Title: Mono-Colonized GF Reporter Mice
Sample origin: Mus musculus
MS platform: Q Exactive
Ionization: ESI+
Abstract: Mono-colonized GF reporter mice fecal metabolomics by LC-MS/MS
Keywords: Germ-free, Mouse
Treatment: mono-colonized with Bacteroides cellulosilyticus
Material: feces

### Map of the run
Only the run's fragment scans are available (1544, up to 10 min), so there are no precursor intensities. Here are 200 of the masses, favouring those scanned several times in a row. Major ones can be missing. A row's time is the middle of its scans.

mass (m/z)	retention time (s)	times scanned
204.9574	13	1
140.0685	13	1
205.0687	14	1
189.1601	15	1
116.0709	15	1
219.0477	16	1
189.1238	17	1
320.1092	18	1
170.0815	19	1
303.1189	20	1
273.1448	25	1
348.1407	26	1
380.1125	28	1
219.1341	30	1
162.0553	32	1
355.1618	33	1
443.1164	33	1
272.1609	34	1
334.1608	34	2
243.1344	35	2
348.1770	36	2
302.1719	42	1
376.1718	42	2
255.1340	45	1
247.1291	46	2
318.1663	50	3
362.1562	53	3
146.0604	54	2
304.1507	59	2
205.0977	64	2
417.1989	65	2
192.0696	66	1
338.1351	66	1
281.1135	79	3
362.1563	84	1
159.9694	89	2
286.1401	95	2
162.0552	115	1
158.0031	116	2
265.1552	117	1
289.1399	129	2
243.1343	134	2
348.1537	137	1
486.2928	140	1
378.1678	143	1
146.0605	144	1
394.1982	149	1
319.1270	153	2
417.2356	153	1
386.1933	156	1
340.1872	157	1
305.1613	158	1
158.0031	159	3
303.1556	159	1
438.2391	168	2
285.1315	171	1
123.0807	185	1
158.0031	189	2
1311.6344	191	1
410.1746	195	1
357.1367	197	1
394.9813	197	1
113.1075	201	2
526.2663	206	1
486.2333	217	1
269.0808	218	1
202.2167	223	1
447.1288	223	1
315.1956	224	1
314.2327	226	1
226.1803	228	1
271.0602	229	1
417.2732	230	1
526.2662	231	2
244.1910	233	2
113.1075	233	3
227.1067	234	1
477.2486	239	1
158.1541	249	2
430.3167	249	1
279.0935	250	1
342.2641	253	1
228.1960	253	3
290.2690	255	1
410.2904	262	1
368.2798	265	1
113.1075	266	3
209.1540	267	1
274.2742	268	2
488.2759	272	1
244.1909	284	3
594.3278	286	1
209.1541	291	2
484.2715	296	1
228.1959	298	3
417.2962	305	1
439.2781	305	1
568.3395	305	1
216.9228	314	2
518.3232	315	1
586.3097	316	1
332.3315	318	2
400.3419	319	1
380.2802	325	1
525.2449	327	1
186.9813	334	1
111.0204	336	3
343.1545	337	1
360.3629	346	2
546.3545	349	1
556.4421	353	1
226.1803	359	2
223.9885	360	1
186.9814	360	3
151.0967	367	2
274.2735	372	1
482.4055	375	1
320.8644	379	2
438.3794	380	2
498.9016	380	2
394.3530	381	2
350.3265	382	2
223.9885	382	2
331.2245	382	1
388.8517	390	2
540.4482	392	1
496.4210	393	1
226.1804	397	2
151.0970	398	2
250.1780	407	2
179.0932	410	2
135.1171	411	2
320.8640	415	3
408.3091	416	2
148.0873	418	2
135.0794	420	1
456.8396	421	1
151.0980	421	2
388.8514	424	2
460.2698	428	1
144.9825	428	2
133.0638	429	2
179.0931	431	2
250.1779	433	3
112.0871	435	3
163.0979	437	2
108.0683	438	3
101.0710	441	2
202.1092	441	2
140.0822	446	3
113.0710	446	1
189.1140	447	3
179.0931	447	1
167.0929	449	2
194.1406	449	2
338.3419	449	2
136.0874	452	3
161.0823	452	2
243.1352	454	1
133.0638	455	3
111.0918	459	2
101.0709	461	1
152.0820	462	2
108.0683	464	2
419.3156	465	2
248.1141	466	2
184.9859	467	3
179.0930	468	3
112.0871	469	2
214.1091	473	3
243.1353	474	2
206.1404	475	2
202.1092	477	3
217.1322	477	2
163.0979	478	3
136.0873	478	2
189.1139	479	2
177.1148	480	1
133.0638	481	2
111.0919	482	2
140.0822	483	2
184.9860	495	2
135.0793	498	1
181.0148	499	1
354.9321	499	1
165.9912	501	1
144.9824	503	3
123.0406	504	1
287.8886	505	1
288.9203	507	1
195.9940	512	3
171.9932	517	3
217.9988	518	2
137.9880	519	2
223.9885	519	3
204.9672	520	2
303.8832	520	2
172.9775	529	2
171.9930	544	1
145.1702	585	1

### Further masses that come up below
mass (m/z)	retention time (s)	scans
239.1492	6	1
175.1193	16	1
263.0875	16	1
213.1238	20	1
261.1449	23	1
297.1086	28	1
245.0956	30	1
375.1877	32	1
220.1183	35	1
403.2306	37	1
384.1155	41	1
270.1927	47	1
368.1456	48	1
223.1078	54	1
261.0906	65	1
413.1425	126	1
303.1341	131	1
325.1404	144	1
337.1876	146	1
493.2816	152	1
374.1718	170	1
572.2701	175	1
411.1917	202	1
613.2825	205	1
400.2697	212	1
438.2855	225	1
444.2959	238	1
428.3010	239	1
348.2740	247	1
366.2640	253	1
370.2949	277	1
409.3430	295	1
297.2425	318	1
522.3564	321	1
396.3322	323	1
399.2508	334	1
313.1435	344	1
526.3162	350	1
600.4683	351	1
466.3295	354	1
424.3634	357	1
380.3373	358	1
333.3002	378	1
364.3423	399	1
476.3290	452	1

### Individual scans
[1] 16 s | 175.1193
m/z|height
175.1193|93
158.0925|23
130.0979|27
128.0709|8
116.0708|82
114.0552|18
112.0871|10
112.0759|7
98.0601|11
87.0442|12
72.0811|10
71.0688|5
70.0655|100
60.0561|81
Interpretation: Formula C6H14N4O2, ion [M+H]+. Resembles Arginine (N=C(N)NCCCC(N)C(=O)O) but not peak for peak; possibly an isomer. Belongs to Organic acids and derivatives / Carboxylic acids and derivatives.
Assigned peaks: 70.0655 = C4H8N+; 72.0811 = C4H10N+; 112.0871 = C5H10N3+; 116.0708 = C5H10NO2+; 130.0979 = C5H12N3O+; 158.0925 = C6H12N3O2+; 175.1193 = C6H15N4O2+ precursor

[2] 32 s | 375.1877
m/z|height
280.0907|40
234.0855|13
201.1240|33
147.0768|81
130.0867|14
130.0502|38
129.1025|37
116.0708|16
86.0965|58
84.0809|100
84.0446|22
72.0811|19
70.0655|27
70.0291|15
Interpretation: [M+H]+ of C15H26N4O7; a weak lead is Leu-Asp-Gln, CC(C)CC(N)C(=O)NC(CC(=O)O)C(=O)NC(CCC(N)=O)C(=O)O or something close to it. Confidence 0.50.
Assigned peaks: 70.0291 = C3H4NO+; 70.0655 = C4H8N+; 72.0811 = C4H10N+; 84.0446 = C4H6NO+; 84.0809 = C5H10N+; 86.0965 = C5H12N+; 116.0708 = C5H10NO2+; 129.1025 = C6H13N2O+; 130.0502 = C5H8NO3+; 130.0867 = C6H12NO2+; 147.0768 = C5H11N2O3+; 201.1240 = C9H17N2O3+

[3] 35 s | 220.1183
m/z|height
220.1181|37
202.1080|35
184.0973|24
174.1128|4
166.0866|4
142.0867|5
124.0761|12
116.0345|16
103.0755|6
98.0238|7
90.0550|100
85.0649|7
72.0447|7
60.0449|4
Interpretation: pantothenic acid, C9H17NO5, [M+H]+, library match (level 2). SMILES CC(C)(CO)C(O)C(=O)NCCC(=O)O. Belongs to Organic oxygen compounds > Organooxygen compounds.
Assigned peaks: 72.0447 = C3H6NO+; 85.0649 = C5H9O+; 90.0550 = C3H8NO2+; 98.0238 = C4H4NO2+; 103.0755 = C5H11O2+ (piece *C(O)C(C)(C)CO); 116.0345 = C4H6NO3+ (piece *C(=O)NCCC(=O)O); 124.0761 = C7H10NO+; 142.0867 = C7H12NO2+; 166.0866 = C9H12NO2+; 174.1128 = C8H16NO3+; 184.0973 = C9H14NO3+; 202.1080 = C9H16NO4+; 220.1181 = C9H18NO5+ precursor

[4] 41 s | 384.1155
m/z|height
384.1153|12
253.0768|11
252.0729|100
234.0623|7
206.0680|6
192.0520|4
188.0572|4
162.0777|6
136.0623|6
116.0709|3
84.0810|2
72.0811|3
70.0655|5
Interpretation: Level 2: S-N6-succinyladenosine | C14H17N5O8 | [M+H]+ | O=C(O)CC(Nc1ncnc2c1ncn2C1OC(CO)C(O)C1O)C(=O)O. Class: Nucleosides, nucleotides, and analogues > Purine nucleosides.
Assigned peaks: 136.0623 = C5H6N5+ protonated adenine; 162.0777 = C7H8N5+; 188.0572 = C8H6N5O+; 192.0520 = C7H6N5O2+; 206.0680 = C8H8N5O2+; 252.0729 = C9H10N5O4+ (piece *n1cnc2c(NC(CC(=O)O)C(=O)O)ncnc21); 384.1153 = C14H18N5O8+ precursor

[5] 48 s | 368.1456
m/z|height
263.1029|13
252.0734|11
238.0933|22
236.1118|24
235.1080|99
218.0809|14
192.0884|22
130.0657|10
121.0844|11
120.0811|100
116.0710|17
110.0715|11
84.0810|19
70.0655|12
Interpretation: [M+H]+ of C16H21N3O7; a weak lead is Asp-Phe-Ser, NC(CC(=O)O)C(=O)NC(Cc1ccccc1)C(=O)NC(CO)C(=O)O or something close to it. Confidence 0.52. Class: Polypeptides.
Structure candidates for C16H21N3O7 [M+H]+, most likely first: Asp-Phe-Ser, NC(CC(=O)O)C(=O)NC(Cc1ccccc1)C(=O)NC(CO)C(=O)O 43%; Phe-Asp-Ser, NC(Cc1ccccc1)C(=O)NC(CC(=O)O)C(=O)NC(CO)C(=O)O 5%; something else 52%
Assigned peaks: 70.0655 = C4H8N+; 84.0810 = C5H10N+; 110.0715 = C5H8N3+; 116.0710 = C5H10NO2+; 120.0811 = C8H10N+; 130.0657 = C9H8N+; 218.0809 = C12H12NO3+; 235.1080 = C12H15N2O3+; 238.0933 = C8H16NO7+; 252.0734 = C11H12N2O5+•; 263.1029 = C13H15N2O4+

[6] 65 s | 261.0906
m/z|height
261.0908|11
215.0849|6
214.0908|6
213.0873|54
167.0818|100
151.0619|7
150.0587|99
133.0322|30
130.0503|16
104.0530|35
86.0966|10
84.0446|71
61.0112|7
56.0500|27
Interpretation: C10H16N2O4S, seen as [M+H]+. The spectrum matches PyroGlu-Met, C(=O)(NC(CCSC)C(=O)O)C1CCC(=O)N1 (MSI level 2). Stereochemistry is not determined. Belongs to Organic acids and derivatives > Carboxylic acids and derivatives.
Assigned peaks: 84.0446 = C4H6NO+ (piece *C1CCC(=O)N1); 86.0966 = C5H12N+; 104.0530 = C4H10NS+; 130.0503 = C5H8NO3+; 133.0322 = C5H9O2S+ (piece *C(CCSC)C(=O)O); 150.0587 = C5H12NO2S+ (piece *NC(CCSC)C(=O)O); 167.0818 = C8H11N2O2+; 213.0873 = C9H13N2O4+; 215.0849 = C9H15N2O2S+; 261.0908 = C10H17N2O4S+ precursor

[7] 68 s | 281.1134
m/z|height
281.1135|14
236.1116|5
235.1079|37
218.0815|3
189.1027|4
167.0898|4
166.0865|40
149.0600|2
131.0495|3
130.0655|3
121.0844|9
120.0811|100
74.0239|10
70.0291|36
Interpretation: Tentatively beta-aspartyl-phenylalanine, NC(CC(=O)NC(Cc1ccccc1)C(=O)O)C(=O)O (C13H16N2O5, [M+H]+). Confidence 0.62.
Structure candidates for C13H16N2O5 [M+H]+, most likely first: beta-aspartyl-phenylalanine, NC(CC(=O)NC(Cc1ccccc1)C(=O)O)C(=O)O 62%; Asp-Phe, NC(CC(=O)O)C(=O)NC(Cc1ccccc1)C(=O)O 5%; something else 33%
Assigned peaks: 70.0291 = C3H4NO+; 74.0239 = C2H4NO2+; 120.0811 = C8H10N+; 166.0865 = C9H12NO2+; 189.1027 = C11H13N2O+; 235.1079 = C12H15N2O3+; 281.1135 = C13H17N2O5+ precursor

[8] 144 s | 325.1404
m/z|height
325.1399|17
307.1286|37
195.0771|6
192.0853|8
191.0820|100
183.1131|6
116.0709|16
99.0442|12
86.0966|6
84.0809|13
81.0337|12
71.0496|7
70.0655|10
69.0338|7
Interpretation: Likely Quinoxalinedione + 2Methyl +, Cc1cc2[nH]c(=O)c(=O)n(CC(O)C(O)C(O)CO)c2cc1C (C15H20N2O6, [M+H]+). Confidence 0.80. Class: Diazanaphthalenes.
Structure candidates for C15H20N2O6 [M+H]+, most likely first: Quinoxalinedione + 2Methyl +, Cc1cc2[nH]c(=O)c(=O)n(CC(O)C(O)C(O)CO)c2cc1C 80%; something else 20%
Assigned peaks: 69.0338 = C4H5O+; 70.0655 = C4H8N+; 71.0496 = C4H7O+; 81.0337 = C5H5O+; 84.0809 = C5H10N+; 86.0966 = C5H12N+; 99.0442 = C5H7O2+; 116.0709 = C5H10NO2+; 183.1131 = C9H15N2O2+; 191.0820 = C10H11N2O2+ (piece *n1c(=O)c(=O)[nH]c2cc(C)c(C)cc21); 195.0771 = C9H11N2O3+; 307.1286 = C15H19N2O5+; 325.1399 = C15H21N2O6+ precursor

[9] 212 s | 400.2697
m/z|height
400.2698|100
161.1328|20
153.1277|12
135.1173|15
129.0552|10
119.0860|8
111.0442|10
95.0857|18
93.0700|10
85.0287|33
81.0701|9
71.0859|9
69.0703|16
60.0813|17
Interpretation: Lipid: CAR 14:2;O2 (C21H37NO6, [M+H]+).
Assigned peaks: 60.0813 = C3H10N+; 69.0703 = C5H9+; 71.0859 = C5H11+; 81.0701 = C6H9+; 85.0287 = C4H5O2+; 93.0700 = C7H9+; 95.0857 = C7H11+; 111.0442 = C6H7O2+; 119.0860 = C9H11+; 129.0552 = C6H9O3+; 135.1173 = C10H15+; 153.1277 = C10H17O+; 161.1328 = C12H17+; 400.2698 = C21H38NO6+ precursor

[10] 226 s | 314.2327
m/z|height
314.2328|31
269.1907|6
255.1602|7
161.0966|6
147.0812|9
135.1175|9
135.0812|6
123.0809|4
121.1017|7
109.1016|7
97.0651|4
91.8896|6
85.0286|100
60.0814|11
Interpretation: Fragments are those of a acylcarnitine. Mass fits CAR 10:1, C17H31NO4, as [M+H]+. The chain is known only by its carbons and double bonds.
Assigned peaks: 60.0814 = C3H10N+; 85.0286 = C4H5O2+; 97.0651 = C6H9O+; 109.1016 = C8H13+; 121.1017 = C9H13+; 135.0812 = C9H11O+; 135.1175 = C10H15+; 147.0812 = C10H11O+; 161.0966 = C11H13O+; 255.1602 = C14H23O4+; 314.2328 = C17H32NO4+ precursor

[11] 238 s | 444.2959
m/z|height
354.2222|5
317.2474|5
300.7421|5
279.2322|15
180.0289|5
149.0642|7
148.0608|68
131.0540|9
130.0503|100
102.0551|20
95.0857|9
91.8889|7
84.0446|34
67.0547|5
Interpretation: [M+H]+ of C23H41NO7; a weak lead is 2-(17-carboxyheptadecanoylamino)pentanedioic acid, O=C(O)CCCCCCCCCCCCCCCCC(=O)NC(CCC(=O)O)C(=O)O or something close to it. Confidence 0.52. Class: Carboxylic acids and derivatives.
Structure candidates for C23H41NO7 [M+H]+, most likely first: 2-(17-carboxyheptadecanoylamino)pentanedioic acid, O=C(O)CCCCCCCCCCCCCCCCC(=O)NC(CCC(=O)O)C(=O)O 17%; O=C(O)CCC(NC(=O)CCCCCCCC1OC1CCCCCCCCO)C(=O)O (in silico) 5%; CCCCCCC(O)CC1OC1CCCCCCCC(=O)NC(CCC(=O)O)C(=O)O (in silico) 4%; something else 74%
Assigned peaks: 67.0547 = C5H7+; 84.0446 = C4H6NO+; 95.0857 = C7H11+; 102.0551 = C4H8NO2+; 130.0503 = C5H8NO3+; 148.0608 = C5H10NO4+; 180.0289 = C8H6NO4+; 279.2322 = C18H31O2+; 317.2474 = C21H33O2+

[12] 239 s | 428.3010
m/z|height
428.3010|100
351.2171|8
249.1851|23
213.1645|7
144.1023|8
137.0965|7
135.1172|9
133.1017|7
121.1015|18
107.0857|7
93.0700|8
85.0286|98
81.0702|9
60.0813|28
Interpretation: Level 3: CAR 16:2;O2 | C23H41NO6 | [M+H]+. The places of the oxygens and of any double bond are not determined.
Assigned peaks: 60.0813 = C3H10N+; 81.0702 = C6H9+; 85.0286 = C4H5O2+; 93.0700 = C7H9+; 107.0857 = C8H11+; 121.1015 = C9H13+; 133.1017 = C10H13+; 135.1172 = C10H15+; 137.0965 = C9H13O+; 144.1023 = C7H14NO2+; 213.1645 = C16H21+; 249.1851 = C16H25O2+; 351.2171 = C20H31O5+; 428.3010 = C23H42NO6+ precursor

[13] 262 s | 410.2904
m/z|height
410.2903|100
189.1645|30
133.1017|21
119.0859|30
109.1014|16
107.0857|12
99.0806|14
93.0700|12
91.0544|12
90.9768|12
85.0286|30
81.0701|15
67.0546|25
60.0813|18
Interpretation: acylcarnitine; CAR 16:3;O; C23H39NO5; [M+H]+.
Assigned peaks: 60.0813 = C3H10N+; 67.0546 = C5H7+; 81.0701 = C6H9+; 85.0286 = C4H5O2+; 91.0544 = C7H7+; 93.0700 = C7H9+; 99.0806 = C6H11O+; 107.0857 = C8H11+; 109.1014 = C8H13+; 119.0859 = C9H11+; 133.1017 = C10H13+; 189.1645 = C14H21+; 410.2903 = C23H40NO5+ precursor

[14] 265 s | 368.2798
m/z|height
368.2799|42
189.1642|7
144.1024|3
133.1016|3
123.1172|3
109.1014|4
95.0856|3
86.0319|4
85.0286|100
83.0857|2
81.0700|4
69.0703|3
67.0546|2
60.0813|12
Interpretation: [M+H]+ of CAR 14:2, C21H37NO4 (rule-based lipid annotation).
Assigned peaks: 60.0813 = C3H10N+; 81.0700 = C6H9+; 85.0286 = C4H5O2+; 109.1014 = C8H13+; 189.1642 = C14H21+; 368.2799 = C21H38NO4+ precursor

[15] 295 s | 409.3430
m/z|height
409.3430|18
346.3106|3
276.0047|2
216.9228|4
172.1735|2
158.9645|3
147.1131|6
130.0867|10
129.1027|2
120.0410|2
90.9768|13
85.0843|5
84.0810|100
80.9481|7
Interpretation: Tentatively the lipid FA 18:2 amide of lysine (C24H44N2O3, [M+H]+). This scan alone may not settle the call. Confidence 0.69.
Assigned peaks: 84.0810 = C5H10N+; 130.0867 = C6H12NO2+; 147.1131 = C6H15N2O2+; 409.3430 = C24H45N2O3+ precursor

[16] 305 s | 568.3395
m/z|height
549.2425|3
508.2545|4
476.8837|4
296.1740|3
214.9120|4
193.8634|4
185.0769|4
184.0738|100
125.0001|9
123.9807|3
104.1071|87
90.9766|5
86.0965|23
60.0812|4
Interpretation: [M+H]+ of LPC 22:6, C30H50NO7P (rule-based lipid annotation).
Assigned peaks: 86.0965 = C5H12N+; 104.1071 = C5H14NO+; 125.0001 = C2H6O4P+; 184.0738 = C5H15NO4P+

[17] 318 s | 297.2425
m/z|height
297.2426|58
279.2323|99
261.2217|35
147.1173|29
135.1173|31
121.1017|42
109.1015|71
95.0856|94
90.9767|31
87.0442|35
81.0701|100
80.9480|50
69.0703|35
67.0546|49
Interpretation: Tentatively the lipid FA 18:1;O2 (C18H34O4, [M+H-H2O]+). Confidence 0.53.
Assigned peaks: 67.0546 = C5H7+; 69.0703 = C5H9+; 81.0701 = C6H9+; 87.0442 = C4H7O2+; 95.0856 = C7H11+; 109.1015 = C8H13+; 121.1017 = C9H13+; 135.1173 = C10H15+; 147.1173 = C11H15+; 261.2217 = C18H29O+; 279.2323 = C18H31O2+; 297.2426 = C18H33O3+ precursor

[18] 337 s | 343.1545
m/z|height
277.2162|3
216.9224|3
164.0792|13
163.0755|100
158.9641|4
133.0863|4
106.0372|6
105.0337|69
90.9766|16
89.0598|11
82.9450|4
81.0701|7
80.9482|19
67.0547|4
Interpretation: Tentatively Di(propylene glycol) dibenzoate, CC(COCC(C)OC(=O)c1ccccc1)OC(=O)c1ccccc1 (C20H22O5, [M+H]+). Confidence 0.58. Class: Benzene and substituted derivatives.
Structure candidates for C20H22O5 [M+H]+, most likely first: Di(propylene glycol) dibenzoate, CC(COCC(C)OC(=O)c1ccccc1)OC(=O)c1ccccc1 58%; 2-(2-benzoyloxypropoxy)propyl benzoate, CC(COC(=O)c1ccccc1)OCC(C)OC(=O)c1ccccc1 11%; 3-(3-benzoyloxypropoxy)propyl benzoate, O=C(OCCCOCCCOC(=O)c1ccccc1)c1ccccc1 10%; 2-(1-benzoyloxypropan-2-yloxy)propyl benzoate, CC(COC(=O)c1ccccc1)OC(C)COC(=O)c1ccccc1 9%; something else 12%
Assigned peaks: 67.0547 = C5H7+; 81.0701 = C6H9+; 105.0337 = C7H5O+; 163.0755 = C10H11O2+

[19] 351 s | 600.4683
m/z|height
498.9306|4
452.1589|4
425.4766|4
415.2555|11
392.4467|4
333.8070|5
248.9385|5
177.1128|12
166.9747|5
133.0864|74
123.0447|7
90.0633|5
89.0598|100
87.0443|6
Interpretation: Likely Polidocanol, CCCCCCCCCCCCOCCOCCOCCOCCOCCOCCOCCOCCOCCO or a close isomer (C30H62O10, [M+NH4]+). Confidence 0.80. Class: Organooxygen compounds.
Assigned peaks: 87.0443 = C4H7O2+; 89.0598 = C4H9O2+; 123.0447 = C7H7O2+; 133.0864 = C6H13O3+; 177.1128 = C8H17O4+; 415.2555 = C18H39O10+

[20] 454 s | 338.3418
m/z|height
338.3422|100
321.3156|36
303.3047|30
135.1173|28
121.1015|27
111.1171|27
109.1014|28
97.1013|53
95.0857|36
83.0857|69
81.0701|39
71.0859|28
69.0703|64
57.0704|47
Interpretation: C22H43NO, seen as [M+H]+: FA 22:1 amide. The chain is known only by its carbons and double bonds. Compound class: fatty acid amide.
Assigned peaks: 57.0704 = C4H9+; 69.0703 = C5H9+; 71.0859 = C5H11+; 81.0701 = C6H9+; 83.0857 = C6H11+; 95.0857 = C7H11+; 97.1013 = C7H13+; 109.1014 = C8H13+; 111.1171 = C8H15+; 121.1015 = C9H13+; 135.1173 = C10H15+; 303.3047 = C22H39+; 321.3156 = C22H41O+; 338.3422 = C22H44NO+ precursor

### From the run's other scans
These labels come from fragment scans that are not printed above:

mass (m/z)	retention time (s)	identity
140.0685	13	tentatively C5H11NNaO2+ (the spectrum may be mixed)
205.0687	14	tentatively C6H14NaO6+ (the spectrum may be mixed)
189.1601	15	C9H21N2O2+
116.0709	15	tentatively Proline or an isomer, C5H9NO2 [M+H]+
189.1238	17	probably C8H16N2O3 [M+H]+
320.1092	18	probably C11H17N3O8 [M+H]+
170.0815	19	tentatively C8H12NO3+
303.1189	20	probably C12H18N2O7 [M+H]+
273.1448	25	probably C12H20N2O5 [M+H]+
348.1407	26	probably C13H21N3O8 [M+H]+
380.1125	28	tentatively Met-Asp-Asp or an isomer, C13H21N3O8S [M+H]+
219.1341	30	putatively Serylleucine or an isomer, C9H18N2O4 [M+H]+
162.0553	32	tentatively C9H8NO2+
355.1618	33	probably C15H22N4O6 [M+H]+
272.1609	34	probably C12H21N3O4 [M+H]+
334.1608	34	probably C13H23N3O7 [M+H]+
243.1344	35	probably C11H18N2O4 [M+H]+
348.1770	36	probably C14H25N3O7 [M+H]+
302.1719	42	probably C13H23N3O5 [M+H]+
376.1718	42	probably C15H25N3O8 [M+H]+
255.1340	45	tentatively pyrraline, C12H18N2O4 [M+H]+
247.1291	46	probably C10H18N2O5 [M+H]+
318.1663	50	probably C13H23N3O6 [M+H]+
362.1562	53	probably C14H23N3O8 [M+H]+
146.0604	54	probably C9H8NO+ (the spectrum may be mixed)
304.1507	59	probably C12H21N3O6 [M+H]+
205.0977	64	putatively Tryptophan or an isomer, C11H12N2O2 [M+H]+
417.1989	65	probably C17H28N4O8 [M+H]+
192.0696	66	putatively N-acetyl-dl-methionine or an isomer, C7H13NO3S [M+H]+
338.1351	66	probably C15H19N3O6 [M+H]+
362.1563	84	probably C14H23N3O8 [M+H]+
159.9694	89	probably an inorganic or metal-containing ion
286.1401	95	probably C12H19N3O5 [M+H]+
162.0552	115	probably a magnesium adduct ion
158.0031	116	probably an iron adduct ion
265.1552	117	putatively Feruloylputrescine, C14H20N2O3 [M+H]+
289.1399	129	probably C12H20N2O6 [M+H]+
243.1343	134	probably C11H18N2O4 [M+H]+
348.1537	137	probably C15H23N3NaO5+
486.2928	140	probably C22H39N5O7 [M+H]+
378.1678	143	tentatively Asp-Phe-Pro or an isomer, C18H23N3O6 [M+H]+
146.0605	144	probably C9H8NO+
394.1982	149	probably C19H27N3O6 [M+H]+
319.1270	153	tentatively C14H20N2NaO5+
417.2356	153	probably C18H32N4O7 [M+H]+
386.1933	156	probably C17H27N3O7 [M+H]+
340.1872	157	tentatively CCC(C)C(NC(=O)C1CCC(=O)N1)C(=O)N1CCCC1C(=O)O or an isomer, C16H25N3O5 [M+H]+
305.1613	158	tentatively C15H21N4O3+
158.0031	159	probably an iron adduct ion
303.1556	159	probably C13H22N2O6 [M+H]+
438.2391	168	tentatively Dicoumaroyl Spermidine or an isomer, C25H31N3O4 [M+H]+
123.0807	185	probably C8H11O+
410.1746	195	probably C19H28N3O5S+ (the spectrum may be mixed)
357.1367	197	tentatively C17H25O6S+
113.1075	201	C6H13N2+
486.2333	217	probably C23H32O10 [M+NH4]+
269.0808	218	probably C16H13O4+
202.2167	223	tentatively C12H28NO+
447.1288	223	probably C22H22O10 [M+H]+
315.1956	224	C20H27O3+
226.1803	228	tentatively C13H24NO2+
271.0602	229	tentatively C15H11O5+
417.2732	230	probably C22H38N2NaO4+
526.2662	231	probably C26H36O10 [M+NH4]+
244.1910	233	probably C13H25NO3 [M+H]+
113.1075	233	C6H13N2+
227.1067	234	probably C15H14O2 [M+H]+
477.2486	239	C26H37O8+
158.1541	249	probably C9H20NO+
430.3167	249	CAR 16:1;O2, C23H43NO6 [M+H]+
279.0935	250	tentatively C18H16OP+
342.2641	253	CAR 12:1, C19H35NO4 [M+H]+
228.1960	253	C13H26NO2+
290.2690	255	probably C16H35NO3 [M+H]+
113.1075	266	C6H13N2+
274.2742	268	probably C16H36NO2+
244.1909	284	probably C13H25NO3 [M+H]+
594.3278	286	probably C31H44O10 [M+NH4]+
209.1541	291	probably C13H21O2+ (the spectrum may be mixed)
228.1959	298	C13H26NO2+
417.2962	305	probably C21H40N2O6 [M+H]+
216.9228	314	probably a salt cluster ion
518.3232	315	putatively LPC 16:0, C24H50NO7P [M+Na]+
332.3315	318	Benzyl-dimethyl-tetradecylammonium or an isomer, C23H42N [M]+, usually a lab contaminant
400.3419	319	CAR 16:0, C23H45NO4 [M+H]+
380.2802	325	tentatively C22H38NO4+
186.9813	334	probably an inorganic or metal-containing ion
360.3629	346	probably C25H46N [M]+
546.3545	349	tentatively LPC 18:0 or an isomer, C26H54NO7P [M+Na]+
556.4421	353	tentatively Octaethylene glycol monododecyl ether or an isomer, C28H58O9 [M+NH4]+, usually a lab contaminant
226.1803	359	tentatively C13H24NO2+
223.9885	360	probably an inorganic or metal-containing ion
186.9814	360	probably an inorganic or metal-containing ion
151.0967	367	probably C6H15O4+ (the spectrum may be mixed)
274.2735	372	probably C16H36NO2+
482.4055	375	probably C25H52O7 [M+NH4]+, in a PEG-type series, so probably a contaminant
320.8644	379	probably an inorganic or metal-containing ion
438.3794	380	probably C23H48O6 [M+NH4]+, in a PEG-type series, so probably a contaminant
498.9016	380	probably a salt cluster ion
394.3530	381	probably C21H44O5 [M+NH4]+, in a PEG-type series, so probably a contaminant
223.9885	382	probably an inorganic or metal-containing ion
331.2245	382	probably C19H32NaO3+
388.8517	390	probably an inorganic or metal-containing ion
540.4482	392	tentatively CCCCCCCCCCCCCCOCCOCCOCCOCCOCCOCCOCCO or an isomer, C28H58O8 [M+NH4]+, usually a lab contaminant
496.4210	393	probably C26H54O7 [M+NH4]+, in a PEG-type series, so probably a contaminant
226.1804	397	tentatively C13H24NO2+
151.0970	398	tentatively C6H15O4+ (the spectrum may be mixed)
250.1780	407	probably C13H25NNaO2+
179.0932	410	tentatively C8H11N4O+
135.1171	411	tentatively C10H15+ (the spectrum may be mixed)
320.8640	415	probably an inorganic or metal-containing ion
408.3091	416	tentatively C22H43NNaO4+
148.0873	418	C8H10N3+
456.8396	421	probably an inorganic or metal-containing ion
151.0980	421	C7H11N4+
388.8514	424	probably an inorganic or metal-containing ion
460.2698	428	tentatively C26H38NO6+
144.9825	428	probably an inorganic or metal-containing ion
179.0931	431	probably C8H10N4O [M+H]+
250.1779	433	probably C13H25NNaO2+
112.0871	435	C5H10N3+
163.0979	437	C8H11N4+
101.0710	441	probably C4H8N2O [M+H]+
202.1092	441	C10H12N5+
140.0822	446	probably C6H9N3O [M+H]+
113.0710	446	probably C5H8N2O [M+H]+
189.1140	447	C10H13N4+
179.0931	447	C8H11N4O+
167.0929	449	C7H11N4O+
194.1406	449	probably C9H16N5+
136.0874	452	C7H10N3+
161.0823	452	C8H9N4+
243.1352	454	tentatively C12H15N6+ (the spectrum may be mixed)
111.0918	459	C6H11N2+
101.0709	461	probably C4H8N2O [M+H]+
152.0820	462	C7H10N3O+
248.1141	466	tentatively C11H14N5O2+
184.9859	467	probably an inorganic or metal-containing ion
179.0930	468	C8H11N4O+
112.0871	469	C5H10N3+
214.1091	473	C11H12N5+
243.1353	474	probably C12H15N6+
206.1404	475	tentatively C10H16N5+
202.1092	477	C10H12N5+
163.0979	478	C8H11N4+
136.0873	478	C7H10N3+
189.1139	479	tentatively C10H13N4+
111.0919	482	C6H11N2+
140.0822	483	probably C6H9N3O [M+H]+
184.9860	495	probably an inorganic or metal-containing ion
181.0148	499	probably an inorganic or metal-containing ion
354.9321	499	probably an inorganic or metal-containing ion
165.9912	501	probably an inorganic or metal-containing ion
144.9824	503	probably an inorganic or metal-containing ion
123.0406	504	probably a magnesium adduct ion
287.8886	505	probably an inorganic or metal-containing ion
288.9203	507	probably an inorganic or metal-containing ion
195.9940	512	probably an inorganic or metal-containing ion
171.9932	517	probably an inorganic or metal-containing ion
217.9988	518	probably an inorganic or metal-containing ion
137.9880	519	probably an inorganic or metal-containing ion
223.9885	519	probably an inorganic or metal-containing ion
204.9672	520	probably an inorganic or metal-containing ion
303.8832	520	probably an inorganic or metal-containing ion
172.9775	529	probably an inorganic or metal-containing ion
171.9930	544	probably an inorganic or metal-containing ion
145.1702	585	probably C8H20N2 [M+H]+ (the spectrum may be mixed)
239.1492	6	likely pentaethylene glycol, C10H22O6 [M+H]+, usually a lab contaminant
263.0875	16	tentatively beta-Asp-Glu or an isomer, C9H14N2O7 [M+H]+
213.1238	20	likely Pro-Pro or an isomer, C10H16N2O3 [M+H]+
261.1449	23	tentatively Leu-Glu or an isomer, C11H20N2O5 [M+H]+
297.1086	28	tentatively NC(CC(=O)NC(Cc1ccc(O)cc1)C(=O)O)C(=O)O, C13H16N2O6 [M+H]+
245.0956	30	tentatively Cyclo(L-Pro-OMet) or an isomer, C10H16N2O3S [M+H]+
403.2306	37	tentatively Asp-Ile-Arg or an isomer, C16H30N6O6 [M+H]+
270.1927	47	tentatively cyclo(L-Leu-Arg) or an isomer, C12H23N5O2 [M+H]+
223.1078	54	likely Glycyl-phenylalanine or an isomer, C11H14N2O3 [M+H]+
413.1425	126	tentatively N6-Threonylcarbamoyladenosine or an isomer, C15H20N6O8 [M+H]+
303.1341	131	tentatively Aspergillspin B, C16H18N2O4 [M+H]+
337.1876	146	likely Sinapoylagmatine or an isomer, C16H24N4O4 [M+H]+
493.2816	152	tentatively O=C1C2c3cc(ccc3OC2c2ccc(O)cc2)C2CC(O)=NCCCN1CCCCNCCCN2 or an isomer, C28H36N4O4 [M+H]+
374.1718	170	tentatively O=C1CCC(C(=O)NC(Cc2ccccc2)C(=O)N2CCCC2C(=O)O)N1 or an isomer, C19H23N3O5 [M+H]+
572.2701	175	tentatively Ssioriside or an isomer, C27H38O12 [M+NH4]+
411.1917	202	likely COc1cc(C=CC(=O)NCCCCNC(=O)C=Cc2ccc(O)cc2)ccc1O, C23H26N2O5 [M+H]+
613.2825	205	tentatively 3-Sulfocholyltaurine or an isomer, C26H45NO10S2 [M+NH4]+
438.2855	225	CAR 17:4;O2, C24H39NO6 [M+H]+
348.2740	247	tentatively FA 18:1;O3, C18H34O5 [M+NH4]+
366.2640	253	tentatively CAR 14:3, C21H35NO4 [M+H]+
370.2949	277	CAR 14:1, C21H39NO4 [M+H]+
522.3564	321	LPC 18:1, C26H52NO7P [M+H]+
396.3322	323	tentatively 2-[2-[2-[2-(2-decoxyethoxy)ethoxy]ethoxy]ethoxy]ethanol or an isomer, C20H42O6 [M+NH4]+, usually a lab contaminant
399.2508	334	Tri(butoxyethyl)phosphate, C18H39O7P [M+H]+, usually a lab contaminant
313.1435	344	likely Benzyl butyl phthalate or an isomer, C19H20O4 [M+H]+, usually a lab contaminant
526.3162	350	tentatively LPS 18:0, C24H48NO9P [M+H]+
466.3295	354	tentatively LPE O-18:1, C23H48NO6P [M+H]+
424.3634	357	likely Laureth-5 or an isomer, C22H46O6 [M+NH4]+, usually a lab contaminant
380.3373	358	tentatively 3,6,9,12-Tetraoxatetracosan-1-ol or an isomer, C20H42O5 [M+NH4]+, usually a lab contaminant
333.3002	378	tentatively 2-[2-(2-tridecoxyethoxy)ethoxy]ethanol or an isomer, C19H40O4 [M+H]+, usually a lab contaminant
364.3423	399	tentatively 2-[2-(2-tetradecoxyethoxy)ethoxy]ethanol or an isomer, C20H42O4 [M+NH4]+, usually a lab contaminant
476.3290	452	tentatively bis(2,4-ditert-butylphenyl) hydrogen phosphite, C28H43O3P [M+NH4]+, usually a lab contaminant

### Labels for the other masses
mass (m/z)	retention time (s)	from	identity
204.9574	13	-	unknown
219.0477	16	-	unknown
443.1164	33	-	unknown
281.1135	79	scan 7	tentatively beta-aspartyl-phenylalanine, C13H16N2O5 [M+H]+
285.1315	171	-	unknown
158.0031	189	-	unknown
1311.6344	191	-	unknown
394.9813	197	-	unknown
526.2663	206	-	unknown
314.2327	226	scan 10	CAR 10:1, C17H31NO4 [M+H]+
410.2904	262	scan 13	CAR 16:3;O, C23H39NO5 [M+H]+
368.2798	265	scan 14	CAR 14:2, C21H37NO4 [M+H]+
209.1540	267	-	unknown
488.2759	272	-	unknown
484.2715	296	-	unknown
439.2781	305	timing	probably [M+Na]+ of the molecule that gives 417.2962 (C21H40N2O6)
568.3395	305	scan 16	LPC 22:6, C30H50NO7P [M+H]+
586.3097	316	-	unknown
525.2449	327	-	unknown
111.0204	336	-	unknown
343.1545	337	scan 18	tentatively Di(propylene glycol) dibenzoate, C20H22O5 [M+H]+, usually a lab contaminant
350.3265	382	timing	probably [M+NH4]+ of the molecule that gives 333.3002 (tentatively 2-[2-(2-tridecoxyethoxy)ethoxy]ethanol or an isomer), usually a lab contaminant
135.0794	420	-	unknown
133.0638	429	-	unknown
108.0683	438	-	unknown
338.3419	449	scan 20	putatively FA 22:1 amide, C22H43NO [M+H]+, usually a lab contaminant
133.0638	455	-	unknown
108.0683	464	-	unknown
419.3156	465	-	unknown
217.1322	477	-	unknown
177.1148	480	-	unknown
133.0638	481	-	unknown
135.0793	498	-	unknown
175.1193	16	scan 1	tentatively Arginine or an isomer, C6H14N4O2 [M+H]+
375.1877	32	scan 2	tentatively Leu-Asp-Gln or an isomer, C15H26N4O7 [M+H]+
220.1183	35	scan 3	putatively pantothenic acid, C9H17NO5 [M+H]+
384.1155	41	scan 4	putatively S-N6-succinyladenosine, C14H17N5O8 [M+H]+
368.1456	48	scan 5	tentatively Asp-Phe-Ser or an isomer, C16H21N3O7 [M+H]+
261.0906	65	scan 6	putatively PyroGlu-Met, C10H16N2O4S [M+H]+
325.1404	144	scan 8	likely Quinoxalinedione + 2Methyl +, C15H20N2O6 [M+H]+
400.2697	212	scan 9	CAR 14:2;O2, C21H37NO6 [M+H]+
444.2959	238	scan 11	tentatively 2-(17-carboxyheptadecanoylamino)pentanedioic acid or an isomer, C23H41NO7 [M+H]+
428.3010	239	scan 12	CAR 16:2;O2, C23H41NO6 [M+H]+
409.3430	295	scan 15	tentatively FA 18:2 amide of lysine, C24H44N2O3 [M+H]+
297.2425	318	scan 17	tentatively FA 18:1;O2, C18H34O4 [M+H-H2O]+
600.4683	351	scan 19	likely Polidocanol or an isomer, C30H62O10 [M+NH4]+, usually a lab contaminant

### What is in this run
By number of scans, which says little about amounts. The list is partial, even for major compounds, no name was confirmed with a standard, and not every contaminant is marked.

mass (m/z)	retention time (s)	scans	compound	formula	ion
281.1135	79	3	tentatively beta-aspartyl-phenylalanine	C13H16N2O5	[M+H]+
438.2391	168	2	tentatively Dicoumaroyl Spermidine or an isomer	C25H31N3O4	[M+H]+
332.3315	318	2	Benzyl-dimethyl-tetradecylammonium or an isomer, usually a lab contaminant	C23H42N	[M]+
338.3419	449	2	putatively FA 22:1 amide, usually a lab contaminant	C22H43NO	[M+H]+
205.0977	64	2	putatively Tryptophan or an isomer	C11H12N2O2	[M+H]+
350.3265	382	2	tentatively 2-[2-(2-tridecoxyethoxy)ethoxy]ethanol or an isomer, usually a lab contaminant	C19H40O4	probably [M+NH4]+
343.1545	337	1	tentatively Di(propylene glycol) dibenzoate, usually a lab contaminant	C20H22O5	[M+H]+
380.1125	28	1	tentatively Met-Asp-Asp or an isomer	C13H21N3O8S	[M+H]+
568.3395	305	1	LPC 22:6	C30H50NO7P	[M+H]+
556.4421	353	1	tentatively Octaethylene glycol monododecyl ether or an isomer, usually a lab contaminant	C28H58O9	[M+NH4]+
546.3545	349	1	tentatively LPC 18:0 or an isomer	C26H54NO7P	[M+Na]+
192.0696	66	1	putatively N-acetyl-dl-methionine or an isomer	C7H13NO3S	[M+H]+
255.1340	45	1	tentatively pyrraline	C12H18N2O4	[M+H]+
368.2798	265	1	CAR 14:2	C21H37NO4	[M+H]+
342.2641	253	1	CAR 12:1	C19H35NO4	[M+H]+
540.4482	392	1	tentatively CCCCCCCCCCCCCCOCCOCCOCCOCCOCCOCCOCCO or an isomer, usually a lab contaminant	C28H58O8	[M+NH4]+
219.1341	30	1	putatively Serylleucine or an isomer	C9H18N2O4	[M+H]+
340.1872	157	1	tentatively CCC(C)C(NC(=O)C1CCC(=O)N1)C(=O)N1CCCC1C(=O)O or an isomer	C16H25N3O5	[M+H]+
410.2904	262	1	CAR 16:3;O	C23H39NO5	[M+H]+
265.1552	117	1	putatively Feruloylputrescine	C14H20N2O3	[M+H]+
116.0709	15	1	tentatively Proline or an isomer	C5H9NO2	[M+H]+
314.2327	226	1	CAR 10:1	C17H31NO4	[M+H]+
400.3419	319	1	CAR 16:0	C23H45NO4	[M+H]+
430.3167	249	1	CAR 16:1;O2	C23H43NO6	[M+H]+
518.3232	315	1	putatively LPC 16:0	C24H50NO7P	[M+Na]+
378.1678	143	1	tentatively Asp-Phe-Pro or an isomer	C18H23N3O6	[M+H]+
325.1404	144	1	likely Quinoxalinedione + 2Methyl +	C15H20N2O6	[M+H]+
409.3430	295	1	tentatively FA 18:2 amide of lysine	C24H44N2O3	[M+H]+
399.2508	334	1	Tri(butoxyethyl)phosphate, usually a lab contaminant	C18H39O7P	[M+H]+
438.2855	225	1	CAR 17:4;O2	C24H39NO6	[M+H]+
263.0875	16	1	tentatively beta-Asp-Glu or an isomer	C9H14N2O7	[M+H]+
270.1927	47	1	tentatively cyclo(L-Leu-Arg) or an isomer	C12H23N5O2	[M+H]+
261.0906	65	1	putatively PyroGlu-Met	C10H16N2O4S	[M+H]+
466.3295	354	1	tentatively LPE O-18:1	C23H48NO6P	[M+H]+
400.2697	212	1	CAR 14:2;O2	C21H37NO6	[M+H]+
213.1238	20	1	likely Pro-Pro or an isomer	C10H16N2O3	[M+H]+
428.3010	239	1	CAR 16:2;O2	C23H41NO6	[M+H]+
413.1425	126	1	tentatively N6-Threonylcarbamoyladenosine or an isomer	C15H20N6O8	[M+H]+
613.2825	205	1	tentatively 3-Sulfocholyltaurine or an isomer	C26H45NO10S2	[M+NH4]+
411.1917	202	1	likely COc1cc(C=CC(=O)NCCCCNC(=O)C=Cc2ccc(O)cc2)ccc1O	C23H26N2O5	[M+H]+
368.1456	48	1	tentatively Asp-Phe-Ser or an isomer	C16H21N3O7	[M+H]+
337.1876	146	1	likely Sinapoylagmatine or an isomer	C16H24N4O4	[M+H]+
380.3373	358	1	tentatively 3,6,9,12-Tetraoxatetracosan-1-ol or an isomer, usually a lab contaminant	C20H42O5	[M+NH4]+
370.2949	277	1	CAR 14:1	C21H39NO4	[M+H]+
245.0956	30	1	tentatively Cyclo(L-Pro-OMet) or an isomer	C10H16N2O3S	[M+H]+
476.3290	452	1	tentatively bis(2,4-ditert-butylphenyl) hydrogen phosphite, usually a lab contaminant	C28H43O3P	[M+NH4]+
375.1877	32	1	tentatively Leu-Asp-Gln or an isomer	C15H26N4O7	[M+H]+
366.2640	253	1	tentatively CAR 14:3	C21H35NO4	[M+H]+
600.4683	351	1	likely Polidocanol or an isomer, usually a lab contaminant	C30H62O10	[M+NH4]+
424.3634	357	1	likely Laureth-5 or an isomer, usually a lab contaminant	C22H46O6	[M+NH4]+
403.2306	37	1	tentatively Asp-Ile-Arg or an isomer	C16H30N6O6	[M+H]+
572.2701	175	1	tentatively Ssioriside or an isomer	C27H38O12	[M+NH4]+
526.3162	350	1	tentatively LPS 18:0	C24H48NO9P	[M+H]+
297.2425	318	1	tentatively FA 18:1;O2	C18H34O4	[M+H-H2O]+
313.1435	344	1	likely Benzyl butyl phthalate or an isomer, usually a lab contaminant	C19H20O4	[M+H]+
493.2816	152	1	tentatively O=C1C2c3cc(ccc3OC2c2ccc(O)cc2)C2CC(O)=NCCCN1CCCCNCCCN2 or an isomer	C28H36N4O4	[M+H]+
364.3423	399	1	tentatively 2-[2-(2-tetradecoxyethoxy)ethoxy]ethanol or an isomer, usually a lab contaminant	C20H42O4	[M+NH4]+
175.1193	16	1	tentatively Arginine or an isomer	C6H14N4O2	[M+H]+
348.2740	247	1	tentatively FA 18:1;O3	C18H34O5	[M+NH4]+
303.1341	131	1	tentatively Aspergillspin B	C16H18N2O4	[M+H]+
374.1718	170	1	tentatively O=C1CCC(C(=O)NC(Cc2ccccc2)C(=O)N2CCCC2C(=O)O)N1 or an isomer	C19H23N3O5	[M+H]+
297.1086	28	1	tentatively NC(CC(=O)NC(Cc1ccc(O)cc1)C(=O)O)C(=O)O	C13H16N2O6	[M+H]+
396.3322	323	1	tentatively 2-[2-[2-[2-(2-decoxyethoxy)ethoxy]ethoxy]ethoxy]ethanol or an isomer, usually a lab contaminant	C20H42O6	[M+NH4]+
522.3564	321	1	LPC 18:1	C26H52NO7P	[M+H]+
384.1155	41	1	putatively S-N6-succinyladenosine	C14H17N5O8	[M+H]+
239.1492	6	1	likely pentaethylene glycol, usually a lab contaminant	C10H22O6	[M+H]+
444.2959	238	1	tentatively 2-(17-carboxyheptadecanoylamino)pentanedioic acid or an isomer	C23H41NO7	[M+H]+
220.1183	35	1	putatively pantothenic acid	C9H17NO5	[M+H]+
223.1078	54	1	likely Glycyl-phenylalanine or an isomer	C11H14N2O3	[M+H]+
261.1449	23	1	tentatively Leu-Glu or an isomer	C11H20N2O5	[M+H]+